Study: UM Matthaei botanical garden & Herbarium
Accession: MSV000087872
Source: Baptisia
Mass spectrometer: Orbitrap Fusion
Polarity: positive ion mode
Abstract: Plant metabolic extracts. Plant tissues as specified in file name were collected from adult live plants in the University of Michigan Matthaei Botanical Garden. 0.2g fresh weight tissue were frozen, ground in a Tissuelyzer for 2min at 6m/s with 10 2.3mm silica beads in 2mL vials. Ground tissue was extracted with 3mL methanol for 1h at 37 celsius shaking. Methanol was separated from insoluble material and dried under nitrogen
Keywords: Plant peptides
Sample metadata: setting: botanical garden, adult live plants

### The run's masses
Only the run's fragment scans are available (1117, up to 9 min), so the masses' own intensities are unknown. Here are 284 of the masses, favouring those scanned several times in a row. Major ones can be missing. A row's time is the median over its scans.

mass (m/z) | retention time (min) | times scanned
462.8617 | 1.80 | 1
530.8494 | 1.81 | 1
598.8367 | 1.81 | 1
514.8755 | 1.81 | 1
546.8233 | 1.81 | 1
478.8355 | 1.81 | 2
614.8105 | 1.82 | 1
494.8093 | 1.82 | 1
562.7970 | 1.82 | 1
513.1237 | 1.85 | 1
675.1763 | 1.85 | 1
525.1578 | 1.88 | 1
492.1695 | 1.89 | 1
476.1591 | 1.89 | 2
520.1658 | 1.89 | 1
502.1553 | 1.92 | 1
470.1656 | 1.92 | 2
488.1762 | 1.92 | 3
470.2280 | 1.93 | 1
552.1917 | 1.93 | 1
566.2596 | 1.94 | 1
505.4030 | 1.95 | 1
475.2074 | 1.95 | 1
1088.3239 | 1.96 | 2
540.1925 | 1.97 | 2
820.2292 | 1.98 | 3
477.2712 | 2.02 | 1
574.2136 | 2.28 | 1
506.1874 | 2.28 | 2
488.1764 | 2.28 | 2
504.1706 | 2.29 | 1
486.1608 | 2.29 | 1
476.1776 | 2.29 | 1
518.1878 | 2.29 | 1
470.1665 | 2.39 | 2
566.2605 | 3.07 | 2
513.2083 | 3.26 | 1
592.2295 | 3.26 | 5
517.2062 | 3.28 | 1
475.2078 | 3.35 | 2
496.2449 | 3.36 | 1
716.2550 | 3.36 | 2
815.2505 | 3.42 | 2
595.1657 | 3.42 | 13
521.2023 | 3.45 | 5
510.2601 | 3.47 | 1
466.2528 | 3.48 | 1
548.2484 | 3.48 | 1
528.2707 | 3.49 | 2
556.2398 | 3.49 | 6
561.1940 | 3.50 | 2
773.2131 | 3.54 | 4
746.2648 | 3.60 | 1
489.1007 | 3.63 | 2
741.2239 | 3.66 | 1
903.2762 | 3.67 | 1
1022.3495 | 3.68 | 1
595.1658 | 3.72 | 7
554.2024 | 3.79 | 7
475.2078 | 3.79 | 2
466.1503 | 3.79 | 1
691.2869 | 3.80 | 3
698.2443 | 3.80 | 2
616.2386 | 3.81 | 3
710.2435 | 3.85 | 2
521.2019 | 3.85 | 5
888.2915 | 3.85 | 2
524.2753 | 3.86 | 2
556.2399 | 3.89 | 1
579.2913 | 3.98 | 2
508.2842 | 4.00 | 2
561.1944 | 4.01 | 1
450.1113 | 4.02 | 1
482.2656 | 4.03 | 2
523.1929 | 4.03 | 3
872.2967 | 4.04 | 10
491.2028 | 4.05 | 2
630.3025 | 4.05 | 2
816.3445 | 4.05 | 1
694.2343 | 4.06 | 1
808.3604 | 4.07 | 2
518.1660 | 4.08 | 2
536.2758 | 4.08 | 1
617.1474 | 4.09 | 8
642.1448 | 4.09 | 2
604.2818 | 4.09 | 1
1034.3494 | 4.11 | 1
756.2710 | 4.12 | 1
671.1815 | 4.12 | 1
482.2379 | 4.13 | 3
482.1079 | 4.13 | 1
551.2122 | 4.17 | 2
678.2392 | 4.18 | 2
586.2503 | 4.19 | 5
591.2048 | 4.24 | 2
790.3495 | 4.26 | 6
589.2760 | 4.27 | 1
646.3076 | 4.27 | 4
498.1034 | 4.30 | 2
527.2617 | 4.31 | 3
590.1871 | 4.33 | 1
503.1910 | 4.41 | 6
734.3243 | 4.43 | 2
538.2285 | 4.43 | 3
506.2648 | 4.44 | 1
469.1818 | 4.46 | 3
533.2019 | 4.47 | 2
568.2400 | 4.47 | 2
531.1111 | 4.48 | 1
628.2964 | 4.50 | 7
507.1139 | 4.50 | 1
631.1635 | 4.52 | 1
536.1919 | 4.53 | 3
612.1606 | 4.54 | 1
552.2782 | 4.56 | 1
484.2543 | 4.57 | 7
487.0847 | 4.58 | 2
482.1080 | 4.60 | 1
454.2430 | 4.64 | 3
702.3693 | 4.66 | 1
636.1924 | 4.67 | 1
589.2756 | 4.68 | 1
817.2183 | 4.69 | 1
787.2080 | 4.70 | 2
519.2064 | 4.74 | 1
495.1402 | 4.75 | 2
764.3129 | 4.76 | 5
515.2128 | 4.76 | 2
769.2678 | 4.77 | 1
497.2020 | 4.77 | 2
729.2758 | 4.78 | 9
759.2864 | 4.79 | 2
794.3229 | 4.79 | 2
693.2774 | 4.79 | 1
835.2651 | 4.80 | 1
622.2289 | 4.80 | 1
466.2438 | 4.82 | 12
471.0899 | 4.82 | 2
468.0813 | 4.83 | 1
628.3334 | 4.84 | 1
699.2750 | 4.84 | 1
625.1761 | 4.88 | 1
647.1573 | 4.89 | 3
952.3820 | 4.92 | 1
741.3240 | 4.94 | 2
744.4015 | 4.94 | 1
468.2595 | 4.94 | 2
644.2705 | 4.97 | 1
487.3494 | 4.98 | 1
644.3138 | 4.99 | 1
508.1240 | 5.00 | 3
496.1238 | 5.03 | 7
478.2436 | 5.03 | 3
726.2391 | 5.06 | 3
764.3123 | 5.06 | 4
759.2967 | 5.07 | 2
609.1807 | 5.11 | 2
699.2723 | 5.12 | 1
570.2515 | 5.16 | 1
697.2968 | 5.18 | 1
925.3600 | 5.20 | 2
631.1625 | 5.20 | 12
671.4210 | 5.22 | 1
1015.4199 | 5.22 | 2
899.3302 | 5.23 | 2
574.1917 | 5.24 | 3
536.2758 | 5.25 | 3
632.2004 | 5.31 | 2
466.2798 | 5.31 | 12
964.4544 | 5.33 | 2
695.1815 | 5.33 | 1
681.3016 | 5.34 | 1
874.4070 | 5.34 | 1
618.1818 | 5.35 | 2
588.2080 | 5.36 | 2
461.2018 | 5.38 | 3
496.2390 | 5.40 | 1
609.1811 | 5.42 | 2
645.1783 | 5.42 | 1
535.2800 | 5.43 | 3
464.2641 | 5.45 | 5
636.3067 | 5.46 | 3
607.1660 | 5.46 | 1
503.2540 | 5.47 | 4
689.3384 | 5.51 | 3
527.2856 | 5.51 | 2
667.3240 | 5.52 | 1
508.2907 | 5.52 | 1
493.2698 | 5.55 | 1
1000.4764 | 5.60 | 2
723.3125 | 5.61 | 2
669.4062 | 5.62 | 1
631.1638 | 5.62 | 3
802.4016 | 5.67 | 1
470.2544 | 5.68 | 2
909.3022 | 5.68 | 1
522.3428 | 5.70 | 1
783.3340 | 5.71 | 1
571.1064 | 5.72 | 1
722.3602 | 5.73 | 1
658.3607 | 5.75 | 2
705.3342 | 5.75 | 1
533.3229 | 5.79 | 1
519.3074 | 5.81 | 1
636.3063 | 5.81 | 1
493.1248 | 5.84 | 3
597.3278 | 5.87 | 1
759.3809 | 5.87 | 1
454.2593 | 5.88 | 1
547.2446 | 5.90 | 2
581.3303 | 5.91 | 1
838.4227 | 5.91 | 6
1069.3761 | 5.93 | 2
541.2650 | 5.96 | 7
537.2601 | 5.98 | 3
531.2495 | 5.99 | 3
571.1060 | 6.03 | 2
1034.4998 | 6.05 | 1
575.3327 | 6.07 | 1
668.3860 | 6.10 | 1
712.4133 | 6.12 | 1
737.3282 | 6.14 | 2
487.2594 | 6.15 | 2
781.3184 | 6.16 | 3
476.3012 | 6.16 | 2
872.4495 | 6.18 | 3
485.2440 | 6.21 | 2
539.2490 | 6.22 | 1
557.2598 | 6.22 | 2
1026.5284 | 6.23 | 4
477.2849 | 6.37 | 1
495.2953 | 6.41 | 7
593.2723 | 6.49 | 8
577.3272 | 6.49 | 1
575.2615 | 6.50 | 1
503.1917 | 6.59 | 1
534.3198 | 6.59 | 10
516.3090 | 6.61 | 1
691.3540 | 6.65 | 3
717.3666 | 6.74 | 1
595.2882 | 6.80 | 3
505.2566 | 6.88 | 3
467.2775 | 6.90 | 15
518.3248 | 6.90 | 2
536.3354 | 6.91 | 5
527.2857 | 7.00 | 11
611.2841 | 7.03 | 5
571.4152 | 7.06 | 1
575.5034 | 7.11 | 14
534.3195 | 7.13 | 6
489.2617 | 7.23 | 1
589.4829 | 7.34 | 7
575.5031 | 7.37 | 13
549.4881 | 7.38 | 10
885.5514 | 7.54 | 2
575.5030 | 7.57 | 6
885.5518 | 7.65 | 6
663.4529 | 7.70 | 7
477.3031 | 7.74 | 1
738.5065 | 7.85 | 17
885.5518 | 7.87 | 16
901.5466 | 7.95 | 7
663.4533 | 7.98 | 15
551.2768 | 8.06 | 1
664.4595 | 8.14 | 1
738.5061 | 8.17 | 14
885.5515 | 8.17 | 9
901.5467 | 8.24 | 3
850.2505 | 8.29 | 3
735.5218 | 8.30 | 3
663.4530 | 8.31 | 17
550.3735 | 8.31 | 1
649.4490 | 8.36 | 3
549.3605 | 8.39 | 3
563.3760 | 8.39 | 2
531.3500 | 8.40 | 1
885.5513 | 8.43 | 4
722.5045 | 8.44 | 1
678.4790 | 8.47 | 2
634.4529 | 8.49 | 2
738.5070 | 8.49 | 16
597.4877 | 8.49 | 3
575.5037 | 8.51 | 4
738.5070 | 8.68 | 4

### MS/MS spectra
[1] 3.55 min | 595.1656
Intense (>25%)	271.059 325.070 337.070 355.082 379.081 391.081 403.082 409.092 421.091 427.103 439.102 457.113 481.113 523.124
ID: Vicenin 2, C27H30O15, [M+H]+, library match (level 2). SMILES OC1C(c2c(O)c(C3OC(CO)C(O)C(O)C3O)c(O)c3c(=O)cc(-c4ccc(O)cc4)oc23)OC(CO)C(O)C1O. Class: Phenylpropanoids and polyketides / Flavonoids.
Annotated peaks:
325.070 C18H13O6+
337.070 C19H13O6+
355.082 C19H15O7+
427.103 C22H19O9+
457.113 C23H21O10+
481.113 C25H21O10+
523.124 C27H23O11+

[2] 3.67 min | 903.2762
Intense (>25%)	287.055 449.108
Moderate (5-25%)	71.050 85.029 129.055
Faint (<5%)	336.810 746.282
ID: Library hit: CC1OC(OCC2OC(Oc3c(-c4ccc(O)cc4)oc4cc(OC5OC(CO)C(O)C(O)C5OC5OC(C)C(O)C(O)C5O)cc(O)c4c3=O)C(O)C(O)C2O)C(O)C(O)C1O; C39H50O24; [M+H]+. Regioisomers cannot be ruled out by MS2. (Phenylpropanoids and polyketides / Flavonoids).
Annotated peaks:
85.029 C4H5O2+
129.055 C6H9O3+
287.055 C15H11O6+
449.108 C21H21O11+

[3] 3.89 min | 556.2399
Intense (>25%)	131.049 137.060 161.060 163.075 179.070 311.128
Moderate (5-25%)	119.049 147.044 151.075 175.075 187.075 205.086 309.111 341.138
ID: Tentatively COc1cc(C(OC2OC(CO)C(O)C(O)C2O)C(CO)Oc2ccc(C=CCO)cc2OC)ccc1O or a related isomer (C26H34O12, [M+NH4]+). Estimated probability 0.53.
Annotated peaks:
119.049 C8H7O+
131.049 C9H7O+
137.060 C8H9O2+
147.044 C9H7O2+
151.075 C9H11O2+
161.060 C10H9O2+
163.075 C10H11O2+
175.075 C11H11O2+
179.070 C10H11O3+
187.075 C12H11O2+
205.086 C12H13O3+

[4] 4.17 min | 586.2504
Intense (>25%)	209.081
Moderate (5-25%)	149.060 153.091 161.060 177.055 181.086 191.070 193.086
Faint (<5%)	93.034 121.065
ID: Tentatively Citrusin B, COc1cc(C(O)C(CO)Oc2c(OC)cc(C=CCO)cc2OC)ccc1OC1OC(CO)C(O)C(O)C1O or a related isomer (C27H36O13, [M+NH4]+). Estimated probability 0.52.
Annotated peaks:
149.060 C9H9O2+
153.091 C9H13O2+
161.060 C10H9O2+
177.055 C10H9O3+
181.086 C10H13O3+
191.070 C11H11O3+
193.086 C11H13O3+
209.081 C11H13O4+
Possible structures for C27H36O13 [M+NH4]+ (probability):
Citrusin B, COc1cc(C(O)C(CO)Oc2c(OC)cc(C=CCO)cc2OC)ccc1OC1OC(CO)C(O)C(O)C1O 0.30
Guaiacylglycerol beta-sinapyl ether 7-O-glucoside, COc1cc(C(OC2OC(CO)C(O)C(O)C2O)C(CO)Oc2c(OC)cc(C=CCO)cc2OC)ccc1O 0.11
COc1cc(C(O)C(CO)Oc2c(OC)cc(C=CCOC3OC(CO)C(O)C(O)C3O)cc2OC)ccc1O 0.03
something else 0.56

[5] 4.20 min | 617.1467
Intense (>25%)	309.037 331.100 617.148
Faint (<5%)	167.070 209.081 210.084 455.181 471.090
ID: Tentatively Kaempferol-7-O-neohesperidoside, CC1OC(OC2C(Oc3cc(O)c4c(=O)c(O)c(-c5ccc(O)cc5)oc4c3)OC(CO)C(O)C2O)C(O)C(O)C1O or a related isomer (C27H30O15, [M+Na]+). Estimated probability 0.52.
Annotated peaks:
209.081 C11H13O4+
309.037 C15H10NaO6+
331.100 C12H20NaO9+
471.090 C21H20NaO11+
617.148 C27H30NaO15+ precursor
Possible structures for C27H30O15 [M+Na]+ (probability):
Kaempferol-7-O-neohesperidoside, CC1OC(OC2C(Oc3cc(O)c4c(=O)c(O)c(-c5ccc(O)cc5)oc4c3)OC(CO)C(O)C2O)C(O)C(O)C1O 0.10
something else 0.90

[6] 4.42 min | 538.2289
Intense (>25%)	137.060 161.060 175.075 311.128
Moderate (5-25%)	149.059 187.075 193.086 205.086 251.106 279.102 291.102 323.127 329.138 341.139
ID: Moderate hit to Dehydrodiconiferyl alcohol 4-O-beta-D-glucopyranoside, COc1cc(C2Oc3c(OC)cc(C=CCO)cc3C2CO)ccc1OC1OC(CO)C(O)C(O)C1O; C26H32O11 as [M+NH4]+. The formula is firmer than the structure. Belongs to Phenylpropanoids and polyketides / 2-arylbenzofuran flavonoids.
Annotated peaks:
137.060 C8H9O2+
149.059 C9H9O2+
161.060 C10H9O2+
175.075 C11H11O2+
187.075 C12H11O2+
193.086 C11H13O3+
205.086 C12H13O3+
279.102 C18H15O3+
291.102 C19H15O3+
311.128 C19H19O4+
329.138 C19H21O5+
341.139 C20H21O5+

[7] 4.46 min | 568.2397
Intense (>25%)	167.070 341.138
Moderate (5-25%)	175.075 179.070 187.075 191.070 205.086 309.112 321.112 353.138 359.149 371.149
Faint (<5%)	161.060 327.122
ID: Tentatively Scorzonoside, COc1cc(C2Oc3c(OC)cc(C=CCO)cc3C2CO)cc(OC)c1OC1OC(CO)C(O)C(O)C1O or a related isomer (C27H34O12, [M+NH4]+). Estimated probability 0.52. Class: 2-arylbenzofuran flavonoids.
Annotated peaks:
161.060 C10H9O2+
167.070 C9H11O3+
175.075 C11H11O2+
179.070 C10H11O3+
187.075 C12H11O2+
191.070 C11H11O3+
205.086 C12H13O3+
309.112 C19H17O4+
327.122 C19H19O5+
341.138 C20H21O5+
359.149 C20H23O6+
371.149 C21H23O6+
Possible structures for C27H34O12 [M+NH4]+ (probability):
Scorzonoside, COc1cc(C2Oc3c(OC)cc(C=CCO)cc3C2CO)cc(OC)c1OC1OC(CO)C(O)C(O)C1O 0.13
COc1cc(C2Oc3c(OC)cc(C=CCO)cc3C2COC2OC(CO)C(O)C(O)C2O)cc(OC)c1O 0.04
something else 0.83

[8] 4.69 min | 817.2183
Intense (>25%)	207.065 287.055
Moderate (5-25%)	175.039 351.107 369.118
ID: Tentatively COc1cc(C=CC(=O)OCC2OC(Oc3cc(O)c4c(=O)c(OC5OC(CO)C(O)C(O)C5O)c(-c5ccc(O)cc5)oc4c3)C(O)C(O)C2O)cc(OC)c1O or a related isomer (C38H40O20, [M+H]+). Estimated probability 0.53. Class: Flavonoids.
Annotated peaks:
175.039 C10H7O3+
207.065 C11H11O4+
287.055 C15H11O6+
351.107 C17H19O8+
369.118 C17H21O9+
Possible structures for C38H40O20 [M+H]+ (probability):
COc1cc(C=CC(=O)OCC2OC(Oc3cc(O)c4c(=O)c(OC5OC(CO)C(O)C(O)C5O)c(-c5ccc(O)cc5)oc4c3)C(O)C(O)C2O)cc(OC)c1O 0.24
COc1cc(C=CC(=O)OCC2OC(Oc3ccc(-c4oc5cc(O)cc(O)c5c(=O)c4OC4OC(CO)C(O)C(O)C4O)cc3)C(O)C(O)C2O)cc(OC)c1O 0.13
COc1cc(C=CC(=O)OC2C(COC3OC(CO)C(O)C(O)C3O)OC(Oc3cc4c(O)cc(=O)cc-4oc3-c3ccc(O)c(O)c3)C(O)C2O)cc(OC)c1O 0.10
COc1cc(C=CC(=O)OCC2OC(Oc3c(-c4ccc(O)cc4)oc4cc(OC5OC(CO)C(O)C(O)C5O)cc(O)c4c3=O)C(O)C(O)C2O)cc(OC)c1O 0.09
COc1cc(C=CC(=O)OC2C(Oc3c(-c4ccc(OC5OC(CO)C(O)C(O)C5O)cc4)oc4cc(O)cc(O)c4c3=O)OC(CO)C(O)C2O)cc(OC)c1O 0.05
something else 0.39

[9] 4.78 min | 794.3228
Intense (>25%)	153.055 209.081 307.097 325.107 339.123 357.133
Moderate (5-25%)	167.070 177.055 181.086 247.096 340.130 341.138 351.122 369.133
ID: Tentatively COc1cc(C(O)C(CO)Oc2c(OC)cc(C3OC(c4cc(OC)c(O)c(OC)c4)C4COCC34)cc2OC)ccc1OC1OC(CO)C(O)C(O)C1O or a related isomer (C38H48O17, [M+NH4]+). Estimated probability 0.51.
Annotated peaks:
153.055 C8H9O3+
167.070 C9H11O3+
177.055 C10H9O3+
181.086 C10H13O3+
209.081 C11H13O4+
247.096 C14H15O4+
307.097 C19H15O4+
325.107 C19H17O5+
339.123 C20H19O5+
341.138 C20H21O5+
351.122 C21H19O5+
357.133 C20H21O6+
369.133 C21H21O6+

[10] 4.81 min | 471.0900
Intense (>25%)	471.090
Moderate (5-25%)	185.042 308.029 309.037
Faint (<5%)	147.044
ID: Likely Kaempferol-3-O-glucoside, O=c1c(OC2OC(CO)C(O)C(O)C2O)c(-c2ccc(O)cc2)oc2cc(O)cc(O)c12 or a close isomer (C21H20O11, [M+Na]+). Estimated probability 0.82. Class: Flavonoids.
Annotated peaks:
185.042 C6H10NaO5+
308.029 C15H9NaO6+•
309.037 C15H10NaO6+
471.090 C21H20NaO11+ precursor

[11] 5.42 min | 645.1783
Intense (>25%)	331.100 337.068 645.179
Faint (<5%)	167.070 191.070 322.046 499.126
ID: Pectolinarin, COc1ccc(-c2cc(=O)c3c(O)c(OC)c(OC4OC(COC5OC(C)C(O)C(O)C5O)C(O)C(O)C4O)cc3o2)cc1 or a close isomer (C29H34O15, [M+Na]+). Estimated probability 0.92.
Annotated peaks:
167.070 C9H11O3+
331.100 C12H20NaO9+
337.068 C17H14NaO6+
499.126 C25H23O11+
645.179 C29H34NaO15+ precursor

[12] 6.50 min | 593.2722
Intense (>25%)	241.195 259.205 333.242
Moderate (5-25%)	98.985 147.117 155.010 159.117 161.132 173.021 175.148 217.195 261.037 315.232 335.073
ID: Probably LPI 18:4, C27H45O12P, as [M+H]+. Estimated probability 0.83.
Annotated peaks:
98.985 H4O4P+
147.117 C11H15+
155.010 C3H8O5P+
159.117 C12H15+
161.132 C12H17+
173.021 C3H10O6P+
175.148 C13H19+
217.195 C16H25+
241.195 C18H25+
259.205 C18H27O+
261.037 C6H14O9P+
315.232 C21H31O2+
333.242 C21H33O3+
335.073 C9H20O11P+

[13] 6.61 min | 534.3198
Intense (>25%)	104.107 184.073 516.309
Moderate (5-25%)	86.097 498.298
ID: Probably PC 18:2, C26H48NO8P, as [M+H]+. Estimated probability 0.88.
Annotated peaks:
86.097 C5H12N+
104.107 C5H14NO+
184.073 C5H15NO4P+
498.298 C26H45NO6P+
516.309 C26H47NO7P+

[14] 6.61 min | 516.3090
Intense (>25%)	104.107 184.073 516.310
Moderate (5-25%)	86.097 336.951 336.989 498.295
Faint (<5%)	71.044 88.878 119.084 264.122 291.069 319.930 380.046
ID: Elutes with scan 13, and together they fit one molecule, C26H48NO8P, as [M+H]+ there and [M+H-H2O]+ here. From this scan alone: Fragments are those of a lysophosphatidylcholine. Mass fits LPC 18:4, C26H46NO7P, as [M+H]+.
Annotated peaks:
86.097 C5H12N+
104.107 C5H14NO+
184.073 C5H15NO4P+
516.310 C26H47NO7P+ precursor

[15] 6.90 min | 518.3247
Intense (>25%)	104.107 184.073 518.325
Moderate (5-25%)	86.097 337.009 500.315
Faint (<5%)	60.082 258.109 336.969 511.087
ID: Fragments are those of a lysophosphatidylcholine. Mass fits LPC 18:3, C26H48NO7P, as [M+H]+.
Annotated peaks:
86.097 C5H12N+
104.107 C5H14NO+
184.073 C5H15NO4P+
500.315 C26H47NO6P+
518.325 C26H49NO7P+ precursor

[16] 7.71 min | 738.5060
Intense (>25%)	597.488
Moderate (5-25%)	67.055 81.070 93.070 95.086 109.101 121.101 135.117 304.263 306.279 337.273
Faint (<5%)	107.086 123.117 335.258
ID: phosphatidylethanolamine; PE 36:5; C41H72NO8P; [M+H]+.
Annotated peaks:
67.055 C5H7+
81.070 C6H9+
93.070 C7H9+
95.086 C7H11+
107.086 C8H11+
109.101 C8H13+
121.101 C9H13+
123.117 C9H15+
135.117 C10H15+
304.263 C20H34NO+
306.279 C20H36NO+
335.258 C21H35O3+
337.273 C21H37O3+
597.488 C39H65O4+

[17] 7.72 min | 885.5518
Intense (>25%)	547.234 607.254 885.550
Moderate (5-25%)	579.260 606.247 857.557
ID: Tentatively Pheophytin-b, C=Cc1c(C)c2cc3nc(c4c5[nH]c(cc6nc(cc1[nH]2)C(C=O)=C6CC)c(C)c5C(=O)C4C(=O)OC)C(CCC(=O)OCC=C(C)CCCC(C)CCCC(C)CCCC(C)C)C3C or a related isomer (C55H72N4O6, [M+H]+). Estimated probability 0.67. Class: Tetrapyrroles and derivatives.
Annotated peaks:
547.234 C33H31N4O4+
579.260 C34H35N4O5+
606.247 C35H34N4O6+•
607.254 C35H35N4O6+
857.557 C54H73N4O5+
885.550 C55H73N4O6+ precursor

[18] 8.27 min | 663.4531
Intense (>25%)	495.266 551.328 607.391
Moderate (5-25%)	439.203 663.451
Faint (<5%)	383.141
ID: Tris(2,4-di-tert-butylphenyl)phosphate, C42H63O4P, [M+H]+, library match (level 2). SMILES CC(C)(C)c1ccc(OP(=O)(Oc2ccc(C(C)(C)C)cc2C(C)(C)C)Oc2ccc(C(C)(C)C)cc2C(C)(C)C)c(C(C)(C)C)c1. (Organic phosphoric acids and derivatives).
Annotated peaks:
383.141 C22H24O4P+
439.203 C26H32O4P+
495.266 C30H40O4P+
551.328 C34H48O4P+
607.391 C38H56O4P+
663.451 C42H64O4P+ precursor

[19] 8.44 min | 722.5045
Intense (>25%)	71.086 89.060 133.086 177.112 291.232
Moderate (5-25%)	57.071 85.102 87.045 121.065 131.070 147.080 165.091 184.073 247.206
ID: Tentatively CCCCCCCCCc1ccc(OCCOCCOCCOCCOCCOCCOCCOCCOCCOCCOCCO)cc1 or a related isomer (C37H68O12, [M+NH4]+). Estimated probability 0.52. Class: Phenol ethers.
Annotated peaks:
57.071 C4H9+
71.086 C5H11+
85.102 C6H13+
87.045 C4H7O2+
89.060 C4H9O2+
121.065 C8H9O+
131.070 C6H11O3+
133.086 C6H13O3+
147.080 C10H11O+
165.091 C10H13O2+
177.112 C8H17O4+
247.206 C17H27O+
291.232 C19H31O2+
Possible structures for C37H68O12 [M+NH4]+ (probability):
CCCCCCCCCc1ccc(OCCOCCOCCOCCOCCOCCOCCOCCOCCOCCOCCO)cc1 0.37
CCCCCCC(C)(C)c1ccc(OCCOCCOCCOCCOCCOCCOCCOCCOCCOCCOCCO)cc1 0.11
CCC(C)CCC(CC)c1ccc(OCCOCCOCCOCCOCCOCCOCCOCCOCCOCCOCCO)cc1 0.06
something else 0.46

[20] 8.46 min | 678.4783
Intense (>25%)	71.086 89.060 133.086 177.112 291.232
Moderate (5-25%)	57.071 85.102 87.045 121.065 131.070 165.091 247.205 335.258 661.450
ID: Tentatively CCCCCCCCCc1ccc(OCCOCCOCCOCCOCCOCCOCCOCCOCCOCCO)cc1 or a related isomer (C35H64O11, [M+NH4]+). Estimated probability 0.52.
Annotated peaks:
57.071 C4H9+
71.086 C5H11+
85.102 C6H13+
87.045 C4H7O2+
89.060 C4H9O2+
121.065 C8H9O+
131.070 C6H11O3+
133.086 C6H13O3+
165.091 C10H13O2+
177.112 C8H17O4+
247.205 C17H27O+
291.232 C19H31O2+
335.258 C21H35O3+
Possible structures for C35H64O11 [M+NH4]+ (probability):
CCCCCCCCCc1ccc(OCCOCCOCCOCCOCCOCCOCCOCCOCCOCCO)cc1 0.18
CCCCCCC(C)(C)c1ccc(OCCOCCOCCOCCOCCOCCOCCOCCOCCOCCO)cc1 0.14
CC(C)CC(C)CC(C)c1ccc(OCCOCCOCCOCCOCCOCCOCCOCCOCCOCCO)cc1 0.06
something else 0.62

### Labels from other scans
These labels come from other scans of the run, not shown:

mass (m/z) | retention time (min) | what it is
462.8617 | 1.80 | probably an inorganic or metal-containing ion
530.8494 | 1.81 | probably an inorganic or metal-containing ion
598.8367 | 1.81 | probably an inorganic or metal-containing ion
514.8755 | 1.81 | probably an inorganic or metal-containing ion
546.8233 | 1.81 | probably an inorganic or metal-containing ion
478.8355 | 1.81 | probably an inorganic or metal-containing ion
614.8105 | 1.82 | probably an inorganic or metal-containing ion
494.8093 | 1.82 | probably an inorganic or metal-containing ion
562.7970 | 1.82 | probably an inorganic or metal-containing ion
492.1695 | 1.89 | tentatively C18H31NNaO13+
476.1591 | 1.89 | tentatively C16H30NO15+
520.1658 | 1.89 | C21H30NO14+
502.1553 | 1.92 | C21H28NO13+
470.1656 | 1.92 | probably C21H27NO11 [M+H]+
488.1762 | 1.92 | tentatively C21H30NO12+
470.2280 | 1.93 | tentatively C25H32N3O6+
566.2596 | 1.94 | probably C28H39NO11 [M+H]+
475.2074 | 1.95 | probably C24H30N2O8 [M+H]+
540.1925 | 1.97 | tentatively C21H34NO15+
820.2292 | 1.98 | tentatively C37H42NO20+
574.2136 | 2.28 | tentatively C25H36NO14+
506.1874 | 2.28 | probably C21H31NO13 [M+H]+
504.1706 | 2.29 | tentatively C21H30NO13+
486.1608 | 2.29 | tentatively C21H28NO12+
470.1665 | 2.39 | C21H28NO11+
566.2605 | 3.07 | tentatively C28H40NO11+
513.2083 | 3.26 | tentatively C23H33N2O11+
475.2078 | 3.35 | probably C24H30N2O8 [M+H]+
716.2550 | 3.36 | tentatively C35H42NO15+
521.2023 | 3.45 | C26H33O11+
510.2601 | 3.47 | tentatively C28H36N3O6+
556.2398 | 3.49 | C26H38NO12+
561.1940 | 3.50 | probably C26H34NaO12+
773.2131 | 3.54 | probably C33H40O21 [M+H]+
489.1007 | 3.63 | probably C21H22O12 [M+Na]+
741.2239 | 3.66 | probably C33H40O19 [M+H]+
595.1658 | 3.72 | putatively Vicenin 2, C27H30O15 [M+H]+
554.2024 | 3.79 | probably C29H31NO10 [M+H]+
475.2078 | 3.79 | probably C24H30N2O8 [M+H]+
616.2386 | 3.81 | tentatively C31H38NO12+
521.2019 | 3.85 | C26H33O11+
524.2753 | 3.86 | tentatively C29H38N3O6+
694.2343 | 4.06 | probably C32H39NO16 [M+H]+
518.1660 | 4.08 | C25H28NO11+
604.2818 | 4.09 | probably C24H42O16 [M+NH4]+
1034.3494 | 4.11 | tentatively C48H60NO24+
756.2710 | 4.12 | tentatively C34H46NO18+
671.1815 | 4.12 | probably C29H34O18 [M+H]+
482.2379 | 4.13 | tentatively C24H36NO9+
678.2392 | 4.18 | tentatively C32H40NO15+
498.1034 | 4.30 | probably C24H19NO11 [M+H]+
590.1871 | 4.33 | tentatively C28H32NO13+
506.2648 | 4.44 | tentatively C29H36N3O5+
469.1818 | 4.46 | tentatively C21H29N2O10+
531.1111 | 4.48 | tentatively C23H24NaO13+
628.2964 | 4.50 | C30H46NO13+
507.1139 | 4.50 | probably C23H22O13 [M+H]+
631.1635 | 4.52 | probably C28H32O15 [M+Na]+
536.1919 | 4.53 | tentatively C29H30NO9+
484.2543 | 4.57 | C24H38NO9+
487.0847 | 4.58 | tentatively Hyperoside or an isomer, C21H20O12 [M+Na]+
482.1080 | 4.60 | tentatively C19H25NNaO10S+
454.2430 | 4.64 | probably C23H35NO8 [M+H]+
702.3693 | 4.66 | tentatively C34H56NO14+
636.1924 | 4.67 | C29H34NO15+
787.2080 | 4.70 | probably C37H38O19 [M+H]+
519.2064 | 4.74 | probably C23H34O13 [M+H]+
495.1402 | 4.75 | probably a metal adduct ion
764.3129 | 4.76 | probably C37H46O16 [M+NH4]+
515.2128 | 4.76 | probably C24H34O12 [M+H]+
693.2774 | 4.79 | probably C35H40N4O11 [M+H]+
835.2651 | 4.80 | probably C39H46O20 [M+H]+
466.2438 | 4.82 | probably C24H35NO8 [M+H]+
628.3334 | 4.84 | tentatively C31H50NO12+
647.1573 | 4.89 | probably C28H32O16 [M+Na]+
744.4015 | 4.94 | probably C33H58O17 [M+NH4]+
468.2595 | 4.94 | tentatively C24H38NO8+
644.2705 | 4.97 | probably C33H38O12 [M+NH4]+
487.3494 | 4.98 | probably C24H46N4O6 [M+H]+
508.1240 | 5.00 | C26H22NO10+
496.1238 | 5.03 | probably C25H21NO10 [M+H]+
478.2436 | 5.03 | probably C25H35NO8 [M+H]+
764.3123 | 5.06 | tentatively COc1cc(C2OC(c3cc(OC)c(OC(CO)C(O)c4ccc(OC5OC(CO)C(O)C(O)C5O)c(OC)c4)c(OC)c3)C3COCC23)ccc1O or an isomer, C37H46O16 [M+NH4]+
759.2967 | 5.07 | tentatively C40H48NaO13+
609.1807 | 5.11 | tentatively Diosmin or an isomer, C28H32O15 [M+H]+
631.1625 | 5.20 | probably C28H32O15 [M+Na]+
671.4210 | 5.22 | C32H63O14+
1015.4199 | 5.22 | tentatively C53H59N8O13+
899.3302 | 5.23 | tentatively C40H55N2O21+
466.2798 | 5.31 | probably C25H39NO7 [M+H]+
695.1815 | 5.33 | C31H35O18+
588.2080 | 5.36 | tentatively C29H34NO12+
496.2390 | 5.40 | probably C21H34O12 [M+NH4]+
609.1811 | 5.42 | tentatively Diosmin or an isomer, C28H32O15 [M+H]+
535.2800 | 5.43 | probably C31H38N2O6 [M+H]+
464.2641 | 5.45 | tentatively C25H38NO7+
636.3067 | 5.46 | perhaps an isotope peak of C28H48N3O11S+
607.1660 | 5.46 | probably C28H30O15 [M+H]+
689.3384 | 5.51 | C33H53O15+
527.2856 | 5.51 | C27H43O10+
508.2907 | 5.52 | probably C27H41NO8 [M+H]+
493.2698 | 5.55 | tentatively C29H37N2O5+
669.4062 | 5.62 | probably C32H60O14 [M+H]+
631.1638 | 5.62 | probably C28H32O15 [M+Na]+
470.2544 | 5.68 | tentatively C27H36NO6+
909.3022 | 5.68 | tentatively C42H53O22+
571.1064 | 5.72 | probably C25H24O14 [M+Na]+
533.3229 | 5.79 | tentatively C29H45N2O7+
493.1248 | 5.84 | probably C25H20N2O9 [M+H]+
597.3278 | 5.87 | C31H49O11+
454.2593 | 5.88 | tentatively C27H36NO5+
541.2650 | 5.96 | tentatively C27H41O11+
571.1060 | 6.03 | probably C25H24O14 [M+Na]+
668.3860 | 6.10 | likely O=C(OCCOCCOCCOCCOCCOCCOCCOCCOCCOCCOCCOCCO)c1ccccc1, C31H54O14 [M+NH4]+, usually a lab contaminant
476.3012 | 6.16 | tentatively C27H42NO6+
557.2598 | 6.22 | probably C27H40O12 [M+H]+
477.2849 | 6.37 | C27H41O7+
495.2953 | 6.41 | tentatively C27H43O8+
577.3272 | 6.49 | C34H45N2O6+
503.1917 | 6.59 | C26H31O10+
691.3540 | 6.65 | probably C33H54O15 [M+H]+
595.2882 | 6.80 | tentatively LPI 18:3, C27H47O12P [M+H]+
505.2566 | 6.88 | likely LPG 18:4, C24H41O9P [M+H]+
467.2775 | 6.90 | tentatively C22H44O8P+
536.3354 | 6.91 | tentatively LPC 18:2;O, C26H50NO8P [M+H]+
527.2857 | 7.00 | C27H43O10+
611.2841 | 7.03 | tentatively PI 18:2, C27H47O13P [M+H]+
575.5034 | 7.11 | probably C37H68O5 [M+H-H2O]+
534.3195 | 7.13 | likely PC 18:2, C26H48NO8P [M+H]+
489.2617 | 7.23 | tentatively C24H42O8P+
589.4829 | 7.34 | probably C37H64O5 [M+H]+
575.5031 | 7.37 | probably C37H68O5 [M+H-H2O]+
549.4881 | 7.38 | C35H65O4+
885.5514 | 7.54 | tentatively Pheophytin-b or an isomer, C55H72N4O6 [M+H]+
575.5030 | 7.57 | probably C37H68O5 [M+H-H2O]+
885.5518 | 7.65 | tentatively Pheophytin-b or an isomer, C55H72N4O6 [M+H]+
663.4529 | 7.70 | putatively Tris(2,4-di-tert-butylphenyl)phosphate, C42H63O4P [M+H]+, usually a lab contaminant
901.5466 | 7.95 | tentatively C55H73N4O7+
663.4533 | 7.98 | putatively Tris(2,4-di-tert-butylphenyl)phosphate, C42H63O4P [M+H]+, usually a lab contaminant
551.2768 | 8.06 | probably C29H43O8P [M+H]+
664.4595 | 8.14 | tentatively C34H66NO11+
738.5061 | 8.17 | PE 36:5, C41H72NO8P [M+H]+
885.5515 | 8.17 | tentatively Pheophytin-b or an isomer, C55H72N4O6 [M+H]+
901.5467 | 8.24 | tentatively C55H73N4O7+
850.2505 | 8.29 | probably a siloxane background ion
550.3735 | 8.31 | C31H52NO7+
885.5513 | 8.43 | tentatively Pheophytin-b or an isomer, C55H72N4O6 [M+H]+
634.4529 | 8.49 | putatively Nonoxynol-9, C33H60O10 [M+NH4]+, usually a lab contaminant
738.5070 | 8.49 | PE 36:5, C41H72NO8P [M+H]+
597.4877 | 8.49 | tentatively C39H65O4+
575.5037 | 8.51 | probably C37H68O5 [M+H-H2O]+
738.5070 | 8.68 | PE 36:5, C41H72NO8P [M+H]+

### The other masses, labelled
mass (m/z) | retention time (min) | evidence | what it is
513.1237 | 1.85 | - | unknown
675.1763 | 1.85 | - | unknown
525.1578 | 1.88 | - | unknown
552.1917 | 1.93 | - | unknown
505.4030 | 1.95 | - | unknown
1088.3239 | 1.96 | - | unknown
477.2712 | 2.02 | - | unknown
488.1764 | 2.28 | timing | probably [M+H-H2O]+ of the molecule that gives 506.1874 (C21H31NO13)
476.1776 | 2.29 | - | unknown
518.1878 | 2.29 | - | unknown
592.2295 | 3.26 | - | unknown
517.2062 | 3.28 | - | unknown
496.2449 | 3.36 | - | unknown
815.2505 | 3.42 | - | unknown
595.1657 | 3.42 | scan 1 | putatively Vicenin 2, C27H30O15 [M+H]+
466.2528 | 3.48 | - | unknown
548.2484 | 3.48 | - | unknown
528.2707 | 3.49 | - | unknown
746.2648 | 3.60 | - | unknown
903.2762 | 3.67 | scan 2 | putatively CC1OC(OCC2OC(Oc3c(-c4ccc(O)cc4)oc4cc(OC5OC(CO)C(O)C(O)C5OC5OC(C)C(O)C(O)C5O)cc(O)c4c3=O)C(O)C(O)C2O)C(O)C(O)C1O or an isomer, C39H50O24 [M+H]+
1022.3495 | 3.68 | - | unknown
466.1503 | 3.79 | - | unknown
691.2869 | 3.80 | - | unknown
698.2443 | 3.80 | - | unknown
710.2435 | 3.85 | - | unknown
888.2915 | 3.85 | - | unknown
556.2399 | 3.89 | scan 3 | tentatively COc1cc(C(OC2OC(CO)C(O)C(O)C2O)C(CO)Oc2ccc(C=CCO)cc2OC)ccc1O or an isomer, C26H34O12 [M+NH4]+
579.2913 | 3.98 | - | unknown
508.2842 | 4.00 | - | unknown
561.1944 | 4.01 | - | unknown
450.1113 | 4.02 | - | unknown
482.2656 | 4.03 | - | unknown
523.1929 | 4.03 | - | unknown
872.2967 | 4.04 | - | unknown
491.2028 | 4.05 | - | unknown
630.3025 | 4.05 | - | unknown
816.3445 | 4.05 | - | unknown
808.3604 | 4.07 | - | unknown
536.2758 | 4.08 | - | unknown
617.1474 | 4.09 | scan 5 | tentatively Kaempferol-7-O-neohesperidoside or an isomer, C27H30O15 [M+Na]+
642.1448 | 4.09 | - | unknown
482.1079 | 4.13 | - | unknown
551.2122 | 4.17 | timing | probably [M+H-H2O]+ of the molecule that gives 586.2503 (tentatively Citrusin B or an isomer)
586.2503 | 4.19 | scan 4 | tentatively Citrusin B or an isomer, C27H36O13 [M+NH4]+
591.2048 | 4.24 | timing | probably [M+Na]+ of the molecule that gives 586.2503 (tentatively Citrusin B or an isomer)
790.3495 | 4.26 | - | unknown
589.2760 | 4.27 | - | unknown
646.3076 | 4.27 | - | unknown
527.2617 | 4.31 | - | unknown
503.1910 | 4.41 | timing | probably [M+H-H2O]+ of the molecule that gives 538.2285 (C26H32O11)
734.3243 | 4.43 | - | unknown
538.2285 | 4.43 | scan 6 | tentatively Dehydrodiconiferyl alcohol 4-O-beta-D-glucopyranoside or an isomer, C26H32O11 [M+NH4]+
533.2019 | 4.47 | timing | probably [M+H-H2O]+ of the molecule that gives 568.2400 (tentatively Scorzonoside or an isomer)
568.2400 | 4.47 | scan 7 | tentatively Scorzonoside or an isomer, C27H34O12 [M+NH4]+
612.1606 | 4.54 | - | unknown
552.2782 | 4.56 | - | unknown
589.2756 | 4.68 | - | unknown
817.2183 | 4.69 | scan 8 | tentatively COc1cc(C=CC(=O)OCC2OC(Oc3cc(O)c4c(=O)c(OC5OC(CO)C(O)C(O)C5O)c(-c5ccc(O)cc5)oc4c3)C(O)C(O)C2O)cc(OC)c1O or an isomer, C38H40O20 [M+H]+
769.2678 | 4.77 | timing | probably [M+Na]+ of the molecule that gives 764.3129 (C37H46O16)
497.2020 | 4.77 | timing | probably [M+H-H2O]+ of the molecule that gives 515.2128 (C24H34O12)
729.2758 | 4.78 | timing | probably [M+H-H2O]+ of the molecule that gives 764.3129 (C37H46O16)
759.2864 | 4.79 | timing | probably [M+H-H2O]+ of the molecule that gives 794.3229 (C38H48O17)
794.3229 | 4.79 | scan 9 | tentatively COc1cc(C(O)C(CO)Oc2c(OC)cc(C3OC(c4cc(OC)c(O)c(OC)c4)C4COCC34)cc2OC)ccc1OC1OC(CO)C(O)C(O)C1O or an isomer, C38H48O17 [M+NH4]+
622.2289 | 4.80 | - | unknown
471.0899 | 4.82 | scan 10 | likely Kaempferol-3-O-glucoside or an isomer, C21H20O11 [M+Na]+
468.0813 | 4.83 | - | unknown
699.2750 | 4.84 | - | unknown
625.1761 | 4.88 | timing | probably [M+H]+ of the molecule that gives 647.1573 (C28H32O16)
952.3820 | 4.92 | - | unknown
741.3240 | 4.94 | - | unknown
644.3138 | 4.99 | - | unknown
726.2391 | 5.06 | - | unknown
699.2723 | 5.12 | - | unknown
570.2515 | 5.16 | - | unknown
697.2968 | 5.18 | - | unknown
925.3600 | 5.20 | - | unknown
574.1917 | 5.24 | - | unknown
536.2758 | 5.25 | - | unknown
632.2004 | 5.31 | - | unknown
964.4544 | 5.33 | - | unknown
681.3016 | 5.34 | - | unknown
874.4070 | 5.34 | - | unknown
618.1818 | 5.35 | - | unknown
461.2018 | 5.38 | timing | probably [M+H-H2O]+ of the molecule that gives 496.2390 (C21H34O12)
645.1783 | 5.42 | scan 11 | Pectolinarin or an isomer, C29H34O15 [M+Na]+
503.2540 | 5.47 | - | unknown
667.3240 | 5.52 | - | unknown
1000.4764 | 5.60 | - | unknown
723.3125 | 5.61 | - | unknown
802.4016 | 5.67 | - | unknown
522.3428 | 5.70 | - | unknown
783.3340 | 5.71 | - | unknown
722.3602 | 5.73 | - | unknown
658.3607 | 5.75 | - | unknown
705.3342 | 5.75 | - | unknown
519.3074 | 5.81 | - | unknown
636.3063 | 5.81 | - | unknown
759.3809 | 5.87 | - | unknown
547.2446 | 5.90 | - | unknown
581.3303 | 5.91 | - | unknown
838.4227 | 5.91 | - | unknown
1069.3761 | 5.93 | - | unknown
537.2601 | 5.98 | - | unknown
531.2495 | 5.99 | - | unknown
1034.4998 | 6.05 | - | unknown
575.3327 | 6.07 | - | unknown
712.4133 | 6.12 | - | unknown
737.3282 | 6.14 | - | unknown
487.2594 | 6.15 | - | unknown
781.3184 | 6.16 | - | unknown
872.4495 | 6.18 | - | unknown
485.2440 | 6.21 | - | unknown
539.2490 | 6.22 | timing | probably [M+H-H2O]+ of the molecule that gives 557.2598 (C27H40O12)
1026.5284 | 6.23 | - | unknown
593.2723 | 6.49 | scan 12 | likely LPI 18:4, C27H45O12P [M+H]+
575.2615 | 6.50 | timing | probably [M+H-H2O]+ of the molecule that gives 593.2723 (likely LPI 18:4)
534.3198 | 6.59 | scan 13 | likely PC 18:2, C26H48NO8P [M+H]+
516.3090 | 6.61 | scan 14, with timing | LPC 18:4, C26H46NO7P [M+H]+, though it may just be [M+H-H2O]+ of the molecule that gives 534.3198 (likely PC 18:2)
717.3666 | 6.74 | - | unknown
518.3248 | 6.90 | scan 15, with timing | LPC 18:3, C26H48NO7P [M+H]+, though it may just be [M+H-H2O]+ of the molecule that gives 536.3354 (tentatively LPC 18:2;O)
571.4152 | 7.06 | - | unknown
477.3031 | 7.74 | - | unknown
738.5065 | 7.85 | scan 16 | PE 36:5, C41H72NO8P [M+H]+
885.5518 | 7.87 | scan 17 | tentatively Pheophytin-b or an isomer, C55H72N4O6 [M+H]+
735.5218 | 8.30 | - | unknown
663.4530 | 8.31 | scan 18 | putatively Tris(2,4-di-tert-butylphenyl)phosphate, C42H63O4P [M+H]+, usually a lab contaminant
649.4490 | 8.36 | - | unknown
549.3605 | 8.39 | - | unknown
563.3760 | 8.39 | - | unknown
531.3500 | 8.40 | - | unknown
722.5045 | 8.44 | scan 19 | tentatively CCCCCCCCCc1ccc(OCCOCCOCCOCCOCCOCCOCCOCCOCCOCCOCCO)cc1 or an isomer, C37H68O12 [M+NH4]+, usually a lab contaminant
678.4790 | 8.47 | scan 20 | tentatively CCCCCCCCCc1ccc(OCCOCCOCCOCCOCCOCCOCCOCCOCCOCCO)cc1 or an isomer, C35H64O11 [M+NH4]+, usually a lab contaminant

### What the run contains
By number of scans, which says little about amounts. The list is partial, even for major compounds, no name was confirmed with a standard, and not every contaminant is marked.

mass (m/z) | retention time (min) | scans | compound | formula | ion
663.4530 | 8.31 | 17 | putatively Tris(2,4-di-tert-butylphenyl)phosphate, usually a lab contaminant | C42H63O4P | [M+H]+
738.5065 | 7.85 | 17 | PE 36:5 | C41H72NO8P | [M+H]+
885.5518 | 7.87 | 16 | tentatively Pheophytin-b or an isomer | C55H72N4O6 | [M+H]+
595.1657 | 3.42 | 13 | putatively Vicenin 2 | C27H30O15 | [M+H]+
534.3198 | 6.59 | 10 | likely PC 18:2 | C26H48NO8P | [M+H]+
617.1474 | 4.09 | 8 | tentatively Kaempferol-7-O-neohesperidoside or an isomer | C27H30O15 | [M+Na]+
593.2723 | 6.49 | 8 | likely LPI 18:4 | C27H45O12P | [M+H]+
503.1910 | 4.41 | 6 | tentatively Dehydrodiconiferyl alcohol 4-O-beta-D-glucopyranoside or an isomer | C26H32O11 | probably [M+H-H2O]+
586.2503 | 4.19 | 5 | tentatively Citrusin B or an isomer | C27H36O13 | [M+NH4]+
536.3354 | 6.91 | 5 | tentatively LPC 18:2;O | C26H50NO8P | [M+H]+
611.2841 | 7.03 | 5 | tentatively PI 18:2 | C27H47O13P | [M+H]+
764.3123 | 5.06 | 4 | tentatively COc1cc(C2OC(c3cc(OC)c(OC(CO)C(O)c4ccc(OC5OC(CO)C(O)C(O)C5O)c(OC)c4)c(OC)c3)C3COCC23)ccc1O or an isomer | C37H46O16 | [M+NH4]+
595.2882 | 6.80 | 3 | tentatively LPI 18:3 | C27H47O12P | [M+H]+
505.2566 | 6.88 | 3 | likely LPG 18:4 | C24H41O9P | [M+H]+
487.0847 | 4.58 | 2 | tentatively Hyperoside or an isomer | C21H20O12 | [M+Na]+
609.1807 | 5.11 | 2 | tentatively Diosmin or an isomer | C28H32O15 | [M+H]+
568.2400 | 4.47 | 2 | tentatively Scorzonoside or an isomer | C27H34O12 | [M+NH4]+
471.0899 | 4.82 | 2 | likely Kaempferol-3-O-glucoside or an isomer | C21H20O11 | [M+Na]+
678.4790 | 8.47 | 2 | tentatively CCCCCCCCCc1ccc(OCCOCCOCCOCCOCCOCCOCCOCCOCCOCCO)cc1 or an isomer, usually a lab contaminant | C35H64O11 | [M+NH4]+
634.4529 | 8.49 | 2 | putatively Nonoxynol-9, usually a lab contaminant | C33H60O10 | [M+NH4]+
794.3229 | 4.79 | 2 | tentatively COc1cc(C(O)C(CO)Oc2c(OC)cc(C3OC(c4cc(OC)c(O)c(OC)c4)C4COCC34)cc2OC)ccc1OC1OC(CO)C(O)C(O)C1O or an isomer | C38H48O17 | [M+NH4]+
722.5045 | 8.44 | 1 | tentatively CCCCCCCCCc1ccc(OCCOCCOCCOCCOCCOCCOCCOCCOCCOCCOCCO)cc1 or an isomer, usually a lab contaminant | C37H68O12 | [M+NH4]+
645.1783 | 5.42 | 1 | Pectolinarin or an isomer | C29H34O15 | [M+Na]+
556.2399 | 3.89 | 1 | tentatively COc1cc(C(OC2OC(CO)C(O)C(O)C2O)C(CO)Oc2ccc(C=CCO)cc2OC)ccc1O or an isomer | C26H34O12 | [M+NH4]+
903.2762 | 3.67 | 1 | putatively CC1OC(OCC2OC(Oc3c(-c4ccc(O)cc4)oc4cc(OC5OC(CO)C(O)C(O)C5OC5OC(C)C(O)C(O)C5O)cc(O)c4c3=O)C(O)C(O)C2O)C(O)C(O)C1O or an isomer | C39H50O24 | [M+H]+
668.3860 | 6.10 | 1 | likely O=C(OCCOCCOCCOCCOCCOCCOCCOCCOCCOCCOCCOCCO)c1ccccc1, usually a lab contaminant | C31H54O14 | [M+NH4]+
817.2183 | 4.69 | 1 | tentatively COc1cc(C=CC(=O)OCC2OC(Oc3cc(O)c4c(=O)c(OC5OC(CO)C(O)C(O)C5O)c(-c5ccc(O)cc5)oc4c3)C(O)C(O)C2O)cc(OC)c1O or an isomer | C38H40O20 | [M+H]+